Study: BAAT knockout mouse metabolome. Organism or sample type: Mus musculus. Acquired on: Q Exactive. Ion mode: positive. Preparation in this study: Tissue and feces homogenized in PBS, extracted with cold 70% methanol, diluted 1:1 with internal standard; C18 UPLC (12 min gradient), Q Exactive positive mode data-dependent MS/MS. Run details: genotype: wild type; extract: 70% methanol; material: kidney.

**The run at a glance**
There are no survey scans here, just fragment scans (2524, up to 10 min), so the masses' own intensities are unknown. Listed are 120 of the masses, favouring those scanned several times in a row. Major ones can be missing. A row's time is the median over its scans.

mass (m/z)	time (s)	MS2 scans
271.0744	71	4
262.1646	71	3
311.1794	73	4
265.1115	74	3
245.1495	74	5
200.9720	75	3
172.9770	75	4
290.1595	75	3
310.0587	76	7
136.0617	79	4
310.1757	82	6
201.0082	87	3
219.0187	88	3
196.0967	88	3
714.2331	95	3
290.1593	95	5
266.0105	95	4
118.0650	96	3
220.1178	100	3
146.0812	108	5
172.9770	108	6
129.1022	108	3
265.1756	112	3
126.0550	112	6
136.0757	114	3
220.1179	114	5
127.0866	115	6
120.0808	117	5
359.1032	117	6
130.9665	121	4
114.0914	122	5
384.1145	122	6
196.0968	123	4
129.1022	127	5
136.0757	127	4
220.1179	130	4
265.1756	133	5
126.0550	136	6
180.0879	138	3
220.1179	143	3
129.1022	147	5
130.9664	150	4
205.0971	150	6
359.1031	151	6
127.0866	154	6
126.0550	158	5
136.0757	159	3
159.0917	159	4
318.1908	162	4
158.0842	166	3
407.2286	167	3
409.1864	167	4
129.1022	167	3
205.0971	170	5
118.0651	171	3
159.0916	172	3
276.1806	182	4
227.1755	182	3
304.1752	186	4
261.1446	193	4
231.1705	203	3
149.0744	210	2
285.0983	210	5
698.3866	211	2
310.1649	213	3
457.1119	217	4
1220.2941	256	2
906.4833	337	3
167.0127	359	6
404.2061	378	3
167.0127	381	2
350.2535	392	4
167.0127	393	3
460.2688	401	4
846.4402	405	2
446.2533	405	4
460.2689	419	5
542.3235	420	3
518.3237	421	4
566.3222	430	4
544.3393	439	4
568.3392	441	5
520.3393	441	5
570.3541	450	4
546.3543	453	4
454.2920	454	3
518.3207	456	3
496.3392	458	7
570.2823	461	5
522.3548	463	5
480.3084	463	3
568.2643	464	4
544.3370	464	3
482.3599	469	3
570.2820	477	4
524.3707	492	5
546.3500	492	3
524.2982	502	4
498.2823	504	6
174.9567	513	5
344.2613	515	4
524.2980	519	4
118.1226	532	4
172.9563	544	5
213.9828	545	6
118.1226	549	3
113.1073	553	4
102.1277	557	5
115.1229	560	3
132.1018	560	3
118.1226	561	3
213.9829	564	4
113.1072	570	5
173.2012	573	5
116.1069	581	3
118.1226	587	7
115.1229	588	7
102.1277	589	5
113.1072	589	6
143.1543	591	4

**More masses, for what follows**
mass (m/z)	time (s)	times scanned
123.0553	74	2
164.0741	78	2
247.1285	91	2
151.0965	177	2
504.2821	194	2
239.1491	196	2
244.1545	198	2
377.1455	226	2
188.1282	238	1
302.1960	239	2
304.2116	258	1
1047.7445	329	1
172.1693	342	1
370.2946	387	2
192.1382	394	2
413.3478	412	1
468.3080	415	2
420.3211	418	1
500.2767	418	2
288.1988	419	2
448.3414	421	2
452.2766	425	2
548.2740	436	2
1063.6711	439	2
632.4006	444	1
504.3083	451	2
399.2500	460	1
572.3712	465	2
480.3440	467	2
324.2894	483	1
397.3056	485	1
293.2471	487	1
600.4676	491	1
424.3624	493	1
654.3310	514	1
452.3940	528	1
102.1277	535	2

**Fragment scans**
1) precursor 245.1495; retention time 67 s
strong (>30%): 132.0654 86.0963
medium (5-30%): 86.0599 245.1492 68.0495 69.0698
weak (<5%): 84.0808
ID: [M+H]+ of C11H20N2O4; probably CC(C)CC(N)C(=O)N1CC(O)CC1C(=O)O or a near isomer. Confidence 0.70. Class: Carboxylic acids and derivatives.
Assigned peaks:
- 245.1492: C11H21N2O4+ (precursor)
- 132.0654: C5H10NO3+
- 86.0963: C5H12N+
- 86.0599: C4H8NO+
- 69.0698: C5H9+
- 68.0495: C4H6N+

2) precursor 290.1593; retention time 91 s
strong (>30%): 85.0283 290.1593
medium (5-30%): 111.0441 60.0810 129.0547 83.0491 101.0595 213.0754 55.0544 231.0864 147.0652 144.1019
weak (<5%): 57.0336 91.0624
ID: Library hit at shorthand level: CAR 6:1;O2 | C13H23NO6 | [M+H]+.
Assigned peaks:
- 290.1593: C13H24NO6+ (precursor)
- 231.0864: C10H15O6+
- 213.0754: C10H13O5+
- 144.1019: C7H14NO2+
- 129.0547: C6H9O3+
- 111.0441: C6H7O2+
- 101.0595: C5H9O2+
- 85.0283: C4H5O2+
- 83.0491: C5H7O+
- 60.0810: C3H10N+
- 57.0336: C3H5O+
- 55.0544: C4H7+

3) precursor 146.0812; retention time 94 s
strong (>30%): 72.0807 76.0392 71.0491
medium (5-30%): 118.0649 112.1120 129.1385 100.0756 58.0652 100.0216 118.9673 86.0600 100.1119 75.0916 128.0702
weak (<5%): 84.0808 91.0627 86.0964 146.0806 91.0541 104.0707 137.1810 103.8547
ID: Tentatively N-Isobutyrylglycine, CC(C)C(=O)NCC(=O)O (C6H11NO3, [M+H]+). Confidence 0.66.
Assigned peaks:
- 146.0806: C6H12NO3+ (precursor)
- 128.0702: C6H10NO2+
- 100.0756: C5H10NO+
- 86.0600: C4H8NO+
- 84.0808: C5H10N+
- 76.0392: C2H6NO2+
- 72.0807: C4H10N+
- 71.0491: C4H7O+
- 58.0652: C3H8N+
Structure candidates for C6H11NO3 [M+H]+, most likely first:
- N-Isobutyrylglycine, CC(C)C(=O)NCC(=O)O: 0.66
- N-butyrylglycine, CCCC(=O)NCC(=O)O: 0.07
- other: 0.27

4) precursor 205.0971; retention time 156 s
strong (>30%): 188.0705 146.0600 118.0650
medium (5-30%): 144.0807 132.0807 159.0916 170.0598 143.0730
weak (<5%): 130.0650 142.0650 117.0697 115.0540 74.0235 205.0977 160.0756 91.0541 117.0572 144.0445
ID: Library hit: Tryptophan; C11H12N2O2; [M+H]+; NC(Cc1c[nH]c2ccccc12)C(=O)O.
Assigned peaks:
- 205.0977: C11H13N2O2+ (precursor)
- 188.0705: C11H10NO2+
- 170.0598: C11H8NO+
- 160.0756: C10H10NO+
- 159.0916: C10H11N2+ tryptophan immonium
- 146.0600: C9H8NO+
- 144.0807: C10H10N+
- 142.0650: C10H8N+
- 132.0807: C9H10N+
- 130.0650: C9H8N+ indolylmethyl (quinolinium)
- 118.0650: C8H8N+
- 117.0697: C9H9+
- 115.0540: C9H7+
- 91.0541: C7H7+
- 74.0235: C2H4NO2+

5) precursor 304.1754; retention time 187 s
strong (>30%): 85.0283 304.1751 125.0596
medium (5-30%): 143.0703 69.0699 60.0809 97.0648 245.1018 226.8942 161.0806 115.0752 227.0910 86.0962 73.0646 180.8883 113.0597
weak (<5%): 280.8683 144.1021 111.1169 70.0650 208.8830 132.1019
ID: Fragments are those of a acylcarnitine. Mass fits CAR 7:1;O2, C14H25NO6, as [M+H]+. The places of the oxygens and of any double bond are not determined.
Assigned peaks:
- 304.1751: C14H26NO6+ (precursor)
- 245.1018: C11H17O6+
- 227.0910: C11H15O5+
- 161.0806: C7H13O4+
- 144.1021: C7H14NO2+
- 143.0703: C7H11O3+
- 125.0596: C7H9O2+
- 115.0752: C6H11O2+
- 113.0597: C6H9O2+
- 111.1169: C8H15+
- 97.0648: C6H9O+
- 86.0962: C5H12N+
- 85.0283: C4H5O2+
- 73.0646: C4H9O+
- 69.0699: C5H9+
- 60.0809: C3H10N+

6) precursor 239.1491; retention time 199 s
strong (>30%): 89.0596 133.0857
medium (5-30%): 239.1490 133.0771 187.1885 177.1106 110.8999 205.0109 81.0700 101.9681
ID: [M+H]+ of C10H22O6, probably pentaethylene glycol, OCCOCCOCCOCCOCCO. Confidence 0.88.
Assigned peaks:
- 239.1490: C10H23O6+ (precursor)
- 133.0857: C6H13O3+
- 89.0596: C4H9O2+
- 81.0700: C6H9+
Structure candidates for C10H22O6 [M+H]+, most likely first:
- pentaethylene glycol, OCCOCCOCCOCCOCCO: 0.88
- other: 0.12

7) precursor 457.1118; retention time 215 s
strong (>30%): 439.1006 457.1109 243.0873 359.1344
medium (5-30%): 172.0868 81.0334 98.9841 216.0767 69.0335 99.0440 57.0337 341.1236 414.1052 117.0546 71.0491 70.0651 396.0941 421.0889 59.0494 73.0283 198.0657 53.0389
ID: C17H21N4O9P, seen as [M+H]+. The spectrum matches flavin mononucleotide, OC(C(O)COP(=O)(O)O)C(O)Cn1c2nc(=O)[nH]c(=O)c-2nc2cc(C)c(C)cc21 (MSI level 2).
Assigned peaks:
- 457.1109: C17H22N4O9P+ (precursor)
- 439.1006: C17H20N4O8P+
- 421.0889: C17H18N4O7P+
- 414.1052: C16H21N3O8P+
- 396.0941: C16H19N3O7P+
- 359.1344: C17H19N4O5+
- 243.0873: C12H11N4O2+
- 216.0767: C11H10N3O2+
- 172.0868: C10H10N3+
- 117.0546: C5H9O3+
- 99.0440: C5H7O2+
- 98.9841: H4O4P+
- 81.0334: C5H5O+
- 71.0491: C4H7O+
- 70.0651: C4H8N+
- 69.0335: C4H5O+
- 59.0494: C3H7O+
- 57.0337: C3H5O+
- 53.0389: C4H5+

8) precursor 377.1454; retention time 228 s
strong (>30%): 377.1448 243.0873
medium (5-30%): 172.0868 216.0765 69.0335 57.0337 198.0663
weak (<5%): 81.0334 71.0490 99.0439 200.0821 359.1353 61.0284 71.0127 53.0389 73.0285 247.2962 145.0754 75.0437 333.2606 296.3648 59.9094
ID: Putatively Riboflavin (C17H20N4O6, [M+H]+): c12nc3cc(C)c(C)cc3n(CC(O)C(O)C(O)CO)c-1nc(=O)[nH]c2=O A positional isomer or stereoisomer could give the same spectrum.
Assigned peaks:
- 377.1448: C17H21N4O6+ (precursor)
- 359.1353: C17H19N4O5+
- 243.0873: C12H11N4O2+
- 216.0765: C11H10N3O2+
- 200.0821: C11H10N3O+
- 198.0663: C11H8N3O+
- 172.0868: C10H10N3+
- 99.0439: C5H7O2+
- 81.0334: C5H5O+
- 75.0437: C3H7O2+
- 73.0285: C3H5O2+
- 71.0490: C4H7O+
- 71.0127: C3H3O2+
- 69.0335: C4H5O+
- 61.0284: C2H5O2+
- 57.0337: C3H5O+
- 53.0389: C4H5+

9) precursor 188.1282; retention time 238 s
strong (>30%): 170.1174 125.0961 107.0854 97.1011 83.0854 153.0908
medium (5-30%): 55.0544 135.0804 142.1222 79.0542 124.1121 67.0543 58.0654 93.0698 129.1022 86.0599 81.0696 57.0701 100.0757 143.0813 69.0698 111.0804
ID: Tentatively 9-amino-9-oxononanoic acid, NC(=O)CCCCCCCC(=O)O (C9H17NO3, [M+H]+). Confidence 0.51.
Assigned peaks:
- 170.1174: C9H16NO2+
- 153.0908: C9H13O2+
- 142.1222: C8H16NO+
- 135.0804: C9H11O+
- 125.0961: C8H13O+
- 124.1121: C8H14N+
- 111.0804: C7H11O+
- 107.0854: C8H11+
- 100.0757: C5H10NO+
- 97.1011: C7H13+
- 93.0698: C7H9+
- 86.0599: C4H8NO+
- 83.0854: C6H11+
- 81.0696: C6H9+
- 79.0542: C6H7+
- 69.0698: C5H9+
- 67.0543: C5H7+
- 58.0654: C3H8N+
- 57.0701: C4H9+
- 55.0544: C4H7+
Structure candidates for C9H17NO3 [M+H]+, most likely first:
- 9-amino-9-oxononanoic acid, NC(=O)CCCCCCCC(=O)O: 0.51
- 8-amino-7-oxononanoic acid, CC(N)C(=O)CCCCCC(=O)O: 0.07
- 8-amino-2-methyl-8-oxooctanoic acid, CC(CCCCCC(N)=O)C(=O)O: 0.05
- other: 0.37

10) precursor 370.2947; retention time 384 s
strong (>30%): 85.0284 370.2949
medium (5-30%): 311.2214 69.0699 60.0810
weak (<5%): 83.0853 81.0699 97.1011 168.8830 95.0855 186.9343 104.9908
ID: acylcarnitine; CAR 14:1; C21H39NO4; [M+H]+.
Assigned peaks:
- 370.2949: C21H40NO4+ (precursor)
- 311.2214: C18H31O4+
- 85.0284: C4H5O2+
- 69.0699: C5H9+
- 60.0810: C3H10N+

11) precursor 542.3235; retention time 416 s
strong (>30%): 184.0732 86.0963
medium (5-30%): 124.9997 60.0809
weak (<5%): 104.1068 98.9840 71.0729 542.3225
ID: Fragments are those of a lysophosphatidylcholine. Mass fits LPC 20:5, C28H48NO7P, as [M+H]+.
Assigned peaks:
- 542.3225: C28H49NO7P+ (precursor)
- 184.0732: C5H15NO4P+
- 124.9997: C2H6O4P+
- 86.0963: C5H12N+
- 60.0809: C3H10N+

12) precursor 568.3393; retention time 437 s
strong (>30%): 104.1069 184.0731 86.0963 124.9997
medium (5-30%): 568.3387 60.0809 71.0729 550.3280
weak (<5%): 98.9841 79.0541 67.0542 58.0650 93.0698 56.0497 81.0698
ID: [M+H]+ of LPC 22:6, C30H50NO7P (rule-based lipid annotation).
Assigned peaks:
- 568.3387: C30H51NO7P+ (precursor)
- 550.3280: C30H49NO6P+
- 184.0731: C5H15NO4P+
- 124.9997: C2H6O4P+
- 104.1069: C5H14NO+
- 98.9841: H4O4P+
- 86.0963: C5H12N+
- 60.0809: C3H10N+

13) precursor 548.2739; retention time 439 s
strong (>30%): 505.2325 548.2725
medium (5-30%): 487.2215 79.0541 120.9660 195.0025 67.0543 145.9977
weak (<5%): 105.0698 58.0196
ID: Probably LPE 22:6, C27H44NO7P, as [M+Na]+. Confidence 0.76.
Assigned peaks:
- 548.2725: C27H44NNaO7P+ (precursor)
- 505.2325: C25H39NaO7P+
- 487.2215: C25H37NaO6P+
- 195.0025: C3H9NaO6P+
- 145.9977: C2H6NNaO3P+
- 105.0698: C8H9+
- 79.0541: C6H7+
- 67.0543: C5H7+

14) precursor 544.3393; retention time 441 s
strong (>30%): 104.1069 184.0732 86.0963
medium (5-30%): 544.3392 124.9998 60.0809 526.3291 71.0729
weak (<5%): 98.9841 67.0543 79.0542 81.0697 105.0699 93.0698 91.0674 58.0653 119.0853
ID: [M+H]+ of LPC 20:4, C28H50NO7P (rule-based lipid annotation).
Assigned peaks:
- 544.3392: C28H51NO7P+ (precursor)
- 526.3291: C28H49NO6P+
- 184.0732: C5H15NO4P+
- 124.9998: C2H6O4P+
- 104.1069: C5H14NO+
- 86.0963: C5H12N+
- 60.0809: C3H10N+

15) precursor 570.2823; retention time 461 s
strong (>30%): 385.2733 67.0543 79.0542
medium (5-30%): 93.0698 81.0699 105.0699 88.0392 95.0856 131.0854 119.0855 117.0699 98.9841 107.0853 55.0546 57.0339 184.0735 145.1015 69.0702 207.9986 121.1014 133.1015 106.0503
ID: Probably LPS 22:6, C28H44NO9P, as [M+H]+. Confidence 0.86.
Assigned peaks:
- 385.2733: C25H37O3+
- 184.0735: C5H15NO4P+
- 145.1015: C11H13+
- 133.1015: C10H13+
- 131.0854: C10H11+
- 121.1014: C9H13+
- 119.0855: C9H11+
- 117.0699: C9H9+
- 107.0853: C8H11+
- 106.0503: C3H8NO3+
- 105.0699: C8H9+
- 98.9841: H4O4P+
- 95.0856: C7H11+
- 93.0698: C7H9+
- 88.0392: C3H6NO2+
- 81.0699: C6H9+
- 79.0542: C6H7+
- 69.0702: C5H9+
- 67.0543: C5H7+
- 57.0339: C3H5O+
- 55.0546: C4H7+

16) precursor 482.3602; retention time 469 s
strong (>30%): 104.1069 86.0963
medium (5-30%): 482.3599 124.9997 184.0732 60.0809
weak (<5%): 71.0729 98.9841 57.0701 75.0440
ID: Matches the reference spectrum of LPC O-16:0: C24H52NO6P, ion [M+H]+. Branching and the place of the chain on the backbone are not determined.
Assigned peaks:
- 482.3599: C24H53NO6P+ (precursor)
- 184.0732: C5H15NO4P+
- 124.9997: C2H6O4P+
- 104.1069: C5H14NO+
- 86.0963: C5H12N+
- 75.0440: C3H7O2+
- 60.0809: C3H10N+
- 57.0701: C4H9+

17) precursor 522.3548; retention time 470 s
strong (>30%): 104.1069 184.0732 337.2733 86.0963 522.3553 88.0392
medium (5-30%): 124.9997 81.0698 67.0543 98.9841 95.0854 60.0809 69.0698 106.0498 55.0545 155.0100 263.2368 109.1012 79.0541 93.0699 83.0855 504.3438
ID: Level 3: LPC 18:1 | C26H52NO7P | [M+H]+.
Assigned peaks:
- 522.3553: C26H53NO7P+ (precursor)
- 504.3438: C26H51NO6P+
- 337.2733: C21H37O3+
- 263.2368: C18H31O+
- 184.0732: C5H15NO4P+
- 155.0100: C3H8O5P+
- 124.9997: C2H6O4P+
- 109.1012: C8H13+
- 106.0498: C3H8NO3+
- 104.1069: C5H14NO+
- 98.9841: H4O4P+
- 95.0854: C7H11+
- 93.0699: C7H9+
- 88.0392: C3H6NO2+
- 86.0963: C5H12N+
- 83.0855: C6H11+
- 81.0698: C6H9+
- 79.0541: C6H7+
- 69.0698: C5H9+
- 67.0543: C5H7+
- 60.0809: C3H10N+
- 55.0545: C4H7+

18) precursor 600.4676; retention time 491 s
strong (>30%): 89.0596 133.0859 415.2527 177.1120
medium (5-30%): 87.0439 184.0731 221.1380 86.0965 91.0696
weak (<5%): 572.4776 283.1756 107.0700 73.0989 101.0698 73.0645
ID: [M+NH4]+ of C30H62O10; probably Polidocanol, CCCCCCCCCCCCOCCOCCOCCOCCOCCOCCOCCOCCOCCO or a near isomer. Confidence 0.85.
Assigned peaks:
- 415.2527: C18H39O10+
- 221.1380: C10H21O5+
- 177.1120: C8H17O4+
- 133.0859: C6H13O3+
- 89.0596: C4H9O2+
- 87.0439: C4H7O2+

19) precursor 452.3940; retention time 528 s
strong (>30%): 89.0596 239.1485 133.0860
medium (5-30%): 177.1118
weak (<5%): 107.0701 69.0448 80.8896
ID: [M+NH4]+ of C24H50O6; probably CCCCCCCCCCCCCCOCCOCCOCCOCCOCCO or a near isomer. Confidence 0.75.
Assigned peaks:
- 239.1485: C10H23O6+
- 107.0701: C4H11O3+

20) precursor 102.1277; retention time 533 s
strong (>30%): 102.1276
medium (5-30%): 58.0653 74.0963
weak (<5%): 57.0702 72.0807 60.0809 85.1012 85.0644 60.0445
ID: [M+H]+ of C6H15N, probably Triethylamine, CCN(CC)CC. Confidence 0.77.
Assigned peaks:
- 102.1276: C6H16N+ (precursor)
- 85.1012: C6H13+
- 74.0963: C4H12N+
- 72.0807: C4H10N+
- 60.0809: C3H10N+
- 58.0653: C3H8N+
- 57.0702: C4H9+
Structure candidates for C6H15N [M+H]+, most likely first:
- Triethylamine, CCN(CC)CC: 0.77
- other: 0.23

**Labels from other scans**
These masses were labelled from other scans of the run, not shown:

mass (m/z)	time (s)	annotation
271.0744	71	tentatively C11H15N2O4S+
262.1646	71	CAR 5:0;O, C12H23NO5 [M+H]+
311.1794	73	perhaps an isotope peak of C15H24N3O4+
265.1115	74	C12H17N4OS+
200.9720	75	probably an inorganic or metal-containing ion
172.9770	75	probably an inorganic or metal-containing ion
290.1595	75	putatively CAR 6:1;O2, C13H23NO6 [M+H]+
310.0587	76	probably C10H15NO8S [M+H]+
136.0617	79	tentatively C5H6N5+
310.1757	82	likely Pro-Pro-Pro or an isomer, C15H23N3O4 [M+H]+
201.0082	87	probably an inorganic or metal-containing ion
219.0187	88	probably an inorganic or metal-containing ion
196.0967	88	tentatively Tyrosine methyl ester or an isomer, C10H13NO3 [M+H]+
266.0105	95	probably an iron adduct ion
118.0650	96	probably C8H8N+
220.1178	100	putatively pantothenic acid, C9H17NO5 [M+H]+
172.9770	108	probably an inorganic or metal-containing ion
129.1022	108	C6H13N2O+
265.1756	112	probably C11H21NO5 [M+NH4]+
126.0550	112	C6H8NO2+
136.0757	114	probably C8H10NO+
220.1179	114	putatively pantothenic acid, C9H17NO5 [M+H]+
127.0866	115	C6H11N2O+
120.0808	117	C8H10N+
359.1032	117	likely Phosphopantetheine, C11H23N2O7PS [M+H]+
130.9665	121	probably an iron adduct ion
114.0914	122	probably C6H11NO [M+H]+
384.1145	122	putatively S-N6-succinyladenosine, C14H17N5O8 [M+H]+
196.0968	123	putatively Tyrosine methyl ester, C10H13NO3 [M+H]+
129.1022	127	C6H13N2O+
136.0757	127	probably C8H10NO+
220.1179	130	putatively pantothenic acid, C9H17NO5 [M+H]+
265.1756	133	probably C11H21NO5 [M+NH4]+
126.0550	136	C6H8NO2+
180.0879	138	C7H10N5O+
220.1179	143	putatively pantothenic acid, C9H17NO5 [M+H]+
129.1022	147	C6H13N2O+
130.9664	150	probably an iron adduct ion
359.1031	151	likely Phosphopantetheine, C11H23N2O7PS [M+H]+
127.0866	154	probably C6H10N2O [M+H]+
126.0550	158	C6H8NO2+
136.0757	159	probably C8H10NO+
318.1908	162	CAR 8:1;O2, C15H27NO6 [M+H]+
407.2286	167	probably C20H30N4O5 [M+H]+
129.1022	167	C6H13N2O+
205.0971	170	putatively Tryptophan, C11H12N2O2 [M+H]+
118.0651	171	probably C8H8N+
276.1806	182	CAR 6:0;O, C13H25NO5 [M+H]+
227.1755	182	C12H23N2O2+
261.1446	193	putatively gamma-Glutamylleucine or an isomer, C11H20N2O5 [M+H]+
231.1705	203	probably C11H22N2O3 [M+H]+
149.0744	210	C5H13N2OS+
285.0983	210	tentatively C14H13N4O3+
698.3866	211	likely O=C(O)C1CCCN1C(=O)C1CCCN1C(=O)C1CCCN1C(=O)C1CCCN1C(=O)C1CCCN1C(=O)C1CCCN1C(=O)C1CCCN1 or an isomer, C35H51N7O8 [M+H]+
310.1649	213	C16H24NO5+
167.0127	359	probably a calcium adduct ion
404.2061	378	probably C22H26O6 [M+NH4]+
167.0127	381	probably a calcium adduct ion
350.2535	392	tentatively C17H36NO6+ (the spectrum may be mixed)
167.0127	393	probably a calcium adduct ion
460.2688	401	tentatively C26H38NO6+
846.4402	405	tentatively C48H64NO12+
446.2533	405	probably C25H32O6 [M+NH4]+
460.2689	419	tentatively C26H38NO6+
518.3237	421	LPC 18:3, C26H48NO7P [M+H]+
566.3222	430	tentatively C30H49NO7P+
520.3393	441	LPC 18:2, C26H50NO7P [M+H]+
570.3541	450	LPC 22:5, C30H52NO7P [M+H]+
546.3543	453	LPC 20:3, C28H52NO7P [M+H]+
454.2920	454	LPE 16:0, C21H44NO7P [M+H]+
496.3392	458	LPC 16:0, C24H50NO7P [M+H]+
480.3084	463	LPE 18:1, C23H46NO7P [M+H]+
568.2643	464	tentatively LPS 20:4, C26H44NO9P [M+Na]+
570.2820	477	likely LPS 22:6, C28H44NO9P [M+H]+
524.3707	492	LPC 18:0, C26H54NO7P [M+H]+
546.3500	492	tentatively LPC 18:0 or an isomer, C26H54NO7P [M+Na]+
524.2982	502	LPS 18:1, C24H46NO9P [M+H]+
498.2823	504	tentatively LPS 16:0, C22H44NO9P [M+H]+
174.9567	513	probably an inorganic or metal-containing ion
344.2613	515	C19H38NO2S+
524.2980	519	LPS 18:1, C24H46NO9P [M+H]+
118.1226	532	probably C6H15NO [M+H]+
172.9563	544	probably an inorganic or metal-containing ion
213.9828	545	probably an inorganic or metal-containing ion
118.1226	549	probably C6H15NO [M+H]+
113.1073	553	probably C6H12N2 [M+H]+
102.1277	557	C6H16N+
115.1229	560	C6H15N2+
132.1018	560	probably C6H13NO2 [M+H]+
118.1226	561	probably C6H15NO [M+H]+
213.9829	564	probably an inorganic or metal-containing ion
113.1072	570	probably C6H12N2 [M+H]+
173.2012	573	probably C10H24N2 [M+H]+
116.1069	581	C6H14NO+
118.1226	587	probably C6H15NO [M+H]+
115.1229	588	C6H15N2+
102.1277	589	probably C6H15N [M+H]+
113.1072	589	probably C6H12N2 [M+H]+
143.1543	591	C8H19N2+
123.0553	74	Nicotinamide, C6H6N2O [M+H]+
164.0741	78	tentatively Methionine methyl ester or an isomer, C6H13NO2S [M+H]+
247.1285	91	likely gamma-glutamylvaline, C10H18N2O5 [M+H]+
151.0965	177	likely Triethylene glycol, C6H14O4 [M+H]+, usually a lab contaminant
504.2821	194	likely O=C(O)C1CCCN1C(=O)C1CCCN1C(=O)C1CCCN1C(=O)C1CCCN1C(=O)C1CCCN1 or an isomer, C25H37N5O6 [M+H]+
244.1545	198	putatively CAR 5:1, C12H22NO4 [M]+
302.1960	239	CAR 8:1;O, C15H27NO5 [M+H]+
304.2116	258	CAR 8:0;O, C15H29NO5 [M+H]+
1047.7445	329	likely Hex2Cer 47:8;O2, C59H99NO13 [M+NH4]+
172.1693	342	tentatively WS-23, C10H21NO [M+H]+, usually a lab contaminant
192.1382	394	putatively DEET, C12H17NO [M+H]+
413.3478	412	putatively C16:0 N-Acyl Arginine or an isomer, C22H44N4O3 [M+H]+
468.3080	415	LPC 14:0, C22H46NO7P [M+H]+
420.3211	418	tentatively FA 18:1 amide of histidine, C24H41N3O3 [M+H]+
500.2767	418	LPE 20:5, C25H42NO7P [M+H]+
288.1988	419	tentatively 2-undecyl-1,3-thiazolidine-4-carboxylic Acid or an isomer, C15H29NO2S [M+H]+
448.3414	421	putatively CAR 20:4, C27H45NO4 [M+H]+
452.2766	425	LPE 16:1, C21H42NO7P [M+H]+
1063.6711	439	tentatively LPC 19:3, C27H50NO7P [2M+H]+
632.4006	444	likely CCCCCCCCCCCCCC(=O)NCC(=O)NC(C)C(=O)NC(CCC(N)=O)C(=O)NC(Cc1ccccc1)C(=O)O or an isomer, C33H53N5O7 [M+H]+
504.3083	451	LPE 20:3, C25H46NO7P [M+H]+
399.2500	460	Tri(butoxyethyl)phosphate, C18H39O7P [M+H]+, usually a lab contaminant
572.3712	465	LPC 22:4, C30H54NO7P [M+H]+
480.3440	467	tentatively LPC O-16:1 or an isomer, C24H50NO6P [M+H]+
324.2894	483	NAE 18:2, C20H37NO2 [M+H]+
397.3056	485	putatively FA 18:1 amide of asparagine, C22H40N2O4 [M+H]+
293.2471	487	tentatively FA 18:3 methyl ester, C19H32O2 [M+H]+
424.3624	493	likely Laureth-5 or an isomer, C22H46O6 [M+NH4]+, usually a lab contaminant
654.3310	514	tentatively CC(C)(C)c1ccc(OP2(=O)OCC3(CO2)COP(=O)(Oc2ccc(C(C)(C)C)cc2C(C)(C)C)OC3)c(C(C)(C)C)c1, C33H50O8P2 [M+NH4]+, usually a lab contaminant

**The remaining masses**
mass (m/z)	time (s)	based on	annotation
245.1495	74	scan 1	likely CC(C)CC(N)C(=O)N1CC(O)CC1C(=O)O or an isomer, C11H20N2O4 [M+H]+
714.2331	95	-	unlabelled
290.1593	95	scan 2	putatively CAR 6:1;O2, C13H23NO6 [M+H]+
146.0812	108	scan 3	tentatively N-Isobutyrylglycine, C6H11NO3 [M+H]+
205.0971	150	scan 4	putatively Tryptophan, C11H12N2O2 [M+H]+
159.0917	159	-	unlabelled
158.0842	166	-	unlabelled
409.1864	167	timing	probably [2M+H]+ of the molecule that gives 205.0971 (putatively Tryptophan)
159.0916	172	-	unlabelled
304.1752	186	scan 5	CAR 7:1;O2, C14H25NO6 [M+H]+
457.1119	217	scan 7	putatively flavin mononucleotide, C17H21N4O9P [M+H]+
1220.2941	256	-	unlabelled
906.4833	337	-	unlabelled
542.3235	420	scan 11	LPC 20:5, C28H48NO7P [M+H]+
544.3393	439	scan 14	LPC 20:4, C28H50NO7P [M+H]+
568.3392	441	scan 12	LPC 22:6, C30H50NO7P [M+H]+
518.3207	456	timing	probably [M+Na]+ of the molecule that gives 496.3392 (LPC 16:0)
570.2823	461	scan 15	likely LPS 22:6, C28H44NO9P [M+H]+
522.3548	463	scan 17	LPC 18:1, C26H52NO7P [M+H]+
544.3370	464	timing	probably [M+Na]+ of the molecule that gives 522.3548 (LPC 18:1)
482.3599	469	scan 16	putatively LPC O-16:0, C24H52NO6P [M+H]+
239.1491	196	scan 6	likely pentaethylene glycol, C10H22O6 [M+H]+, usually a lab contaminant
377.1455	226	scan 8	putatively Riboflavin, C17H20N4O6 [M+H]+
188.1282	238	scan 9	tentatively 9-amino-9-oxononanoic acid, C9H17NO3 [M+H]+
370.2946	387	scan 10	CAR 14:1, C21H39NO4 [M+H]+
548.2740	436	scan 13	likely LPE 22:6, C27H44NO7P [M+Na]+
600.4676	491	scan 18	likely Polidocanol or an isomer, C30H62O10 [M+NH4]+, usually a lab contaminant
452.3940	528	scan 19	likely CCCCCCCCCCCCCCOCCOCCOCCOCCOCCO or an isomer, C24H50O6 [M+NH4]+, usually a lab contaminant
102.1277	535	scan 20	likely Triethylamine, C6H15N [M+H]+, usually a lab contaminant

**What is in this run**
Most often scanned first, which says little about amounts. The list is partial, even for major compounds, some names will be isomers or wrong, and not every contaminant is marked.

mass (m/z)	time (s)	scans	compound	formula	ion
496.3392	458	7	LPC 16:0	C24H50NO7P	[M+H]+
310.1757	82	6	likely Pro-Pro-Pro or an isomer	C15H23N3O4	[M+H]+
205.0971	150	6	putatively Tryptophan	C11H12N2O2	[M+H]+
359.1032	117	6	likely Phosphopantetheine	C11H23N2O7PS	[M+H]+
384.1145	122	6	putatively S-N6-succinyladenosine	C14H17N5O8	[M+H]+
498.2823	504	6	tentatively LPS 16:0	C22H44NO9P	[M+H]+
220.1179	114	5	putatively pantothenic acid	C9H17NO5	[M+H]+
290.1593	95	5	putatively CAR 6:1;O2	C13H23NO6	[M+H]+
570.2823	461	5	likely LPS 22:6	C28H44NO9P	[M+H]+
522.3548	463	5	LPC 18:1	C26H52NO7P	[M+H]+
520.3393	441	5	LPC 18:2	C26H50NO7P	[M+H]+
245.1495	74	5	likely CC(C)CC(N)C(=O)N1CC(O)CC1C(=O)O or an isomer	C11H20N2O4	[M+H]+
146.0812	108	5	tentatively N-Isobutyrylglycine	C6H11NO3	[M+H]+
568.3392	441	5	LPC 22:6	C30H50NO7P	[M+H]+
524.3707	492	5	LPC 18:0	C26H54NO7P	[M+H]+
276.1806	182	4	CAR 6:0;O	C13H25NO5	[M+H]+
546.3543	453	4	LPC 20:3	C28H52NO7P	[M+H]+
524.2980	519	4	LPS 18:1	C24H46NO9P	[M+H]+
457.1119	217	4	putatively flavin mononucleotide	C17H21N4O9P	[M+H]+
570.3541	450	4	LPC 22:5	C30H52NO7P	[M+H]+
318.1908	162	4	CAR 8:1;O2	C15H27NO6	[M+H]+
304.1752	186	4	CAR 7:1;O2	C14H25NO6	[M+H]+
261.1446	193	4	putatively gamma-Glutamylleucine or an isomer	C11H20N2O5	[M+H]+
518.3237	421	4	LPC 18:3	C26H48NO7P	[M+H]+
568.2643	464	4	tentatively LPS 20:4	C26H44NO9P	[M+Na]+
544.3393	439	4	LPC 20:4	C28H50NO7P	[M+H]+
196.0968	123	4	putatively Tyrosine methyl ester	C10H13NO3	[M+H]+
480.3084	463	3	LPE 18:1	C23H46NO7P	[M+H]+
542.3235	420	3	LPC 20:5	C28H48NO7P	[M+H]+
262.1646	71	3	CAR 5:0;O	C12H23NO5	[M+H]+
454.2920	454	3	LPE 16:0	C21H44NO7P	[M+H]+
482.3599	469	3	putatively LPC O-16:0	C24H52NO6P	[M+H]+
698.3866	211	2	likely O=C(O)C1CCCN1C(=O)C1CCCN1C(=O)C1CCCN1C(=O)C1CCCN1C(=O)C1CCCN1C(=O)C1CCCN1C(=O)C1CCCN1 or an isomer	C35H51N7O8	[M+H]+
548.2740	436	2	likely LPE 22:6	C27H44NO7P	[M+Na]+
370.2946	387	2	CAR 14:1	C21H39NO4	[M+H]+
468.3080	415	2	LPC 14:0	C22H46NO7P	[M+H]+
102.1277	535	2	likely Triethylamine, usually a lab contaminant	C6H15N	[M+H]+
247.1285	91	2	likely gamma-glutamylvaline	C10H18N2O5	[M+H]+
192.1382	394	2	putatively DEET	C12H17NO	[M+H]+
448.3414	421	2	putatively CAR 20:4	C27H45NO4	[M+H]+
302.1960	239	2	CAR 8:1;O	C15H27NO5	[M+H]+
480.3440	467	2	tentatively LPC O-16:1 or an isomer	C24H50NO6P	[M+H]+
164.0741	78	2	tentatively Methionine methyl ester or an isomer	C6H13NO2S	[M+H]+
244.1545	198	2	putatively CAR 5:1	C12H22NO4	[M]+
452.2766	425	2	LPE 16:1	C21H42NO7P	[M+H]+
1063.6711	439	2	tentatively LPC 19:3	C27H50NO7P	[2M+H]+
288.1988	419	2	tentatively 2-undecyl-1,3-thiazolidine-4-carboxylic Acid or an isomer	C15H29NO2S	[M+H]+
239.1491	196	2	likely pentaethylene glycol, usually a lab contaminant	C10H22O6	[M+H]+
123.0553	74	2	Nicotinamide	C6H6N2O	[M+H]+
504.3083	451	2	LPE 20:3	C25H46NO7P	[M+H]+
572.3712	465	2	LPC 22:4	C30H54NO7P	[M+H]+
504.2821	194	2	likely O=C(O)C1CCCN1C(=O)C1CCCN1C(=O)C1CCCN1C(=O)C1CCCN1C(=O)C1CCCN1 or an isomer	C25H37N5O6	[M+H]+
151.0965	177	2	likely Triethylene glycol, usually a lab contaminant	C6H14O4	[M+H]+
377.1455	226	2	putatively Riboflavin	C17H20N4O6	[M+H]+
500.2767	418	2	LPE 20:5	C25H42NO7P	[M+H]+
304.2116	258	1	CAR 8:0;O	C15H29NO5	[M+H]+
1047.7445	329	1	likely Hex2Cer 47:8;O2	C59H99NO13	[M+NH4]+
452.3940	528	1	likely CCCCCCCCCCCCCCOCCOCCOCCOCCOCCO or an isomer, usually a lab contaminant	C24H50O6	[M+NH4]+
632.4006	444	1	likely CCCCCCCCCCCCCC(=O)NCC(=O)NC(C)C(=O)NC(CCC(N)=O)C(=O)NC(Cc1ccccc1)C(=O)O or an isomer	C33H53N5O7	[M+H]+
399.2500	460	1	Tri(butoxyethyl)phosphate, usually a lab contaminant	C18H39O7P	[M+H]+
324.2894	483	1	NAE 18:2	C20H37NO2	[M+H]+
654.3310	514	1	tentatively CC(C)(C)c1ccc(OP2(=O)OCC3(CO2)COP(=O)(Oc2ccc(C(C)(C)C)cc2C(C)(C)C)OC3)c(C(C)(C)C)c1, usually a lab contaminant	C33H50O8P2	[M+NH4]+
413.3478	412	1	putatively C16:0 N-Acyl Arginine or an isomer	C22H44N4O3	[M+H]+
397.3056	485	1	putatively FA 18:1 amide of asparagine	C22H40N2O4	[M+H]+
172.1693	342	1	tentatively WS-23, usually a lab contaminant	C10H21NO	[M+H]+
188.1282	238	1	tentatively 9-amino-9-oxononanoic acid	C9H17NO3	[M+H]+
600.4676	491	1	likely Polidocanol or an isomer, usually a lab contaminant	C30H62O10	[M+NH4]+
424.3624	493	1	likely Laureth-5 or an isomer, usually a lab contaminant	C22H46O6	[M+NH4]+
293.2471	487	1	tentatively FA 18:3 methyl ester	C19H32O2	[M+H]+
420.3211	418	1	tentatively FA 18:1 amide of histidine	C24H41N3O3	[M+H]+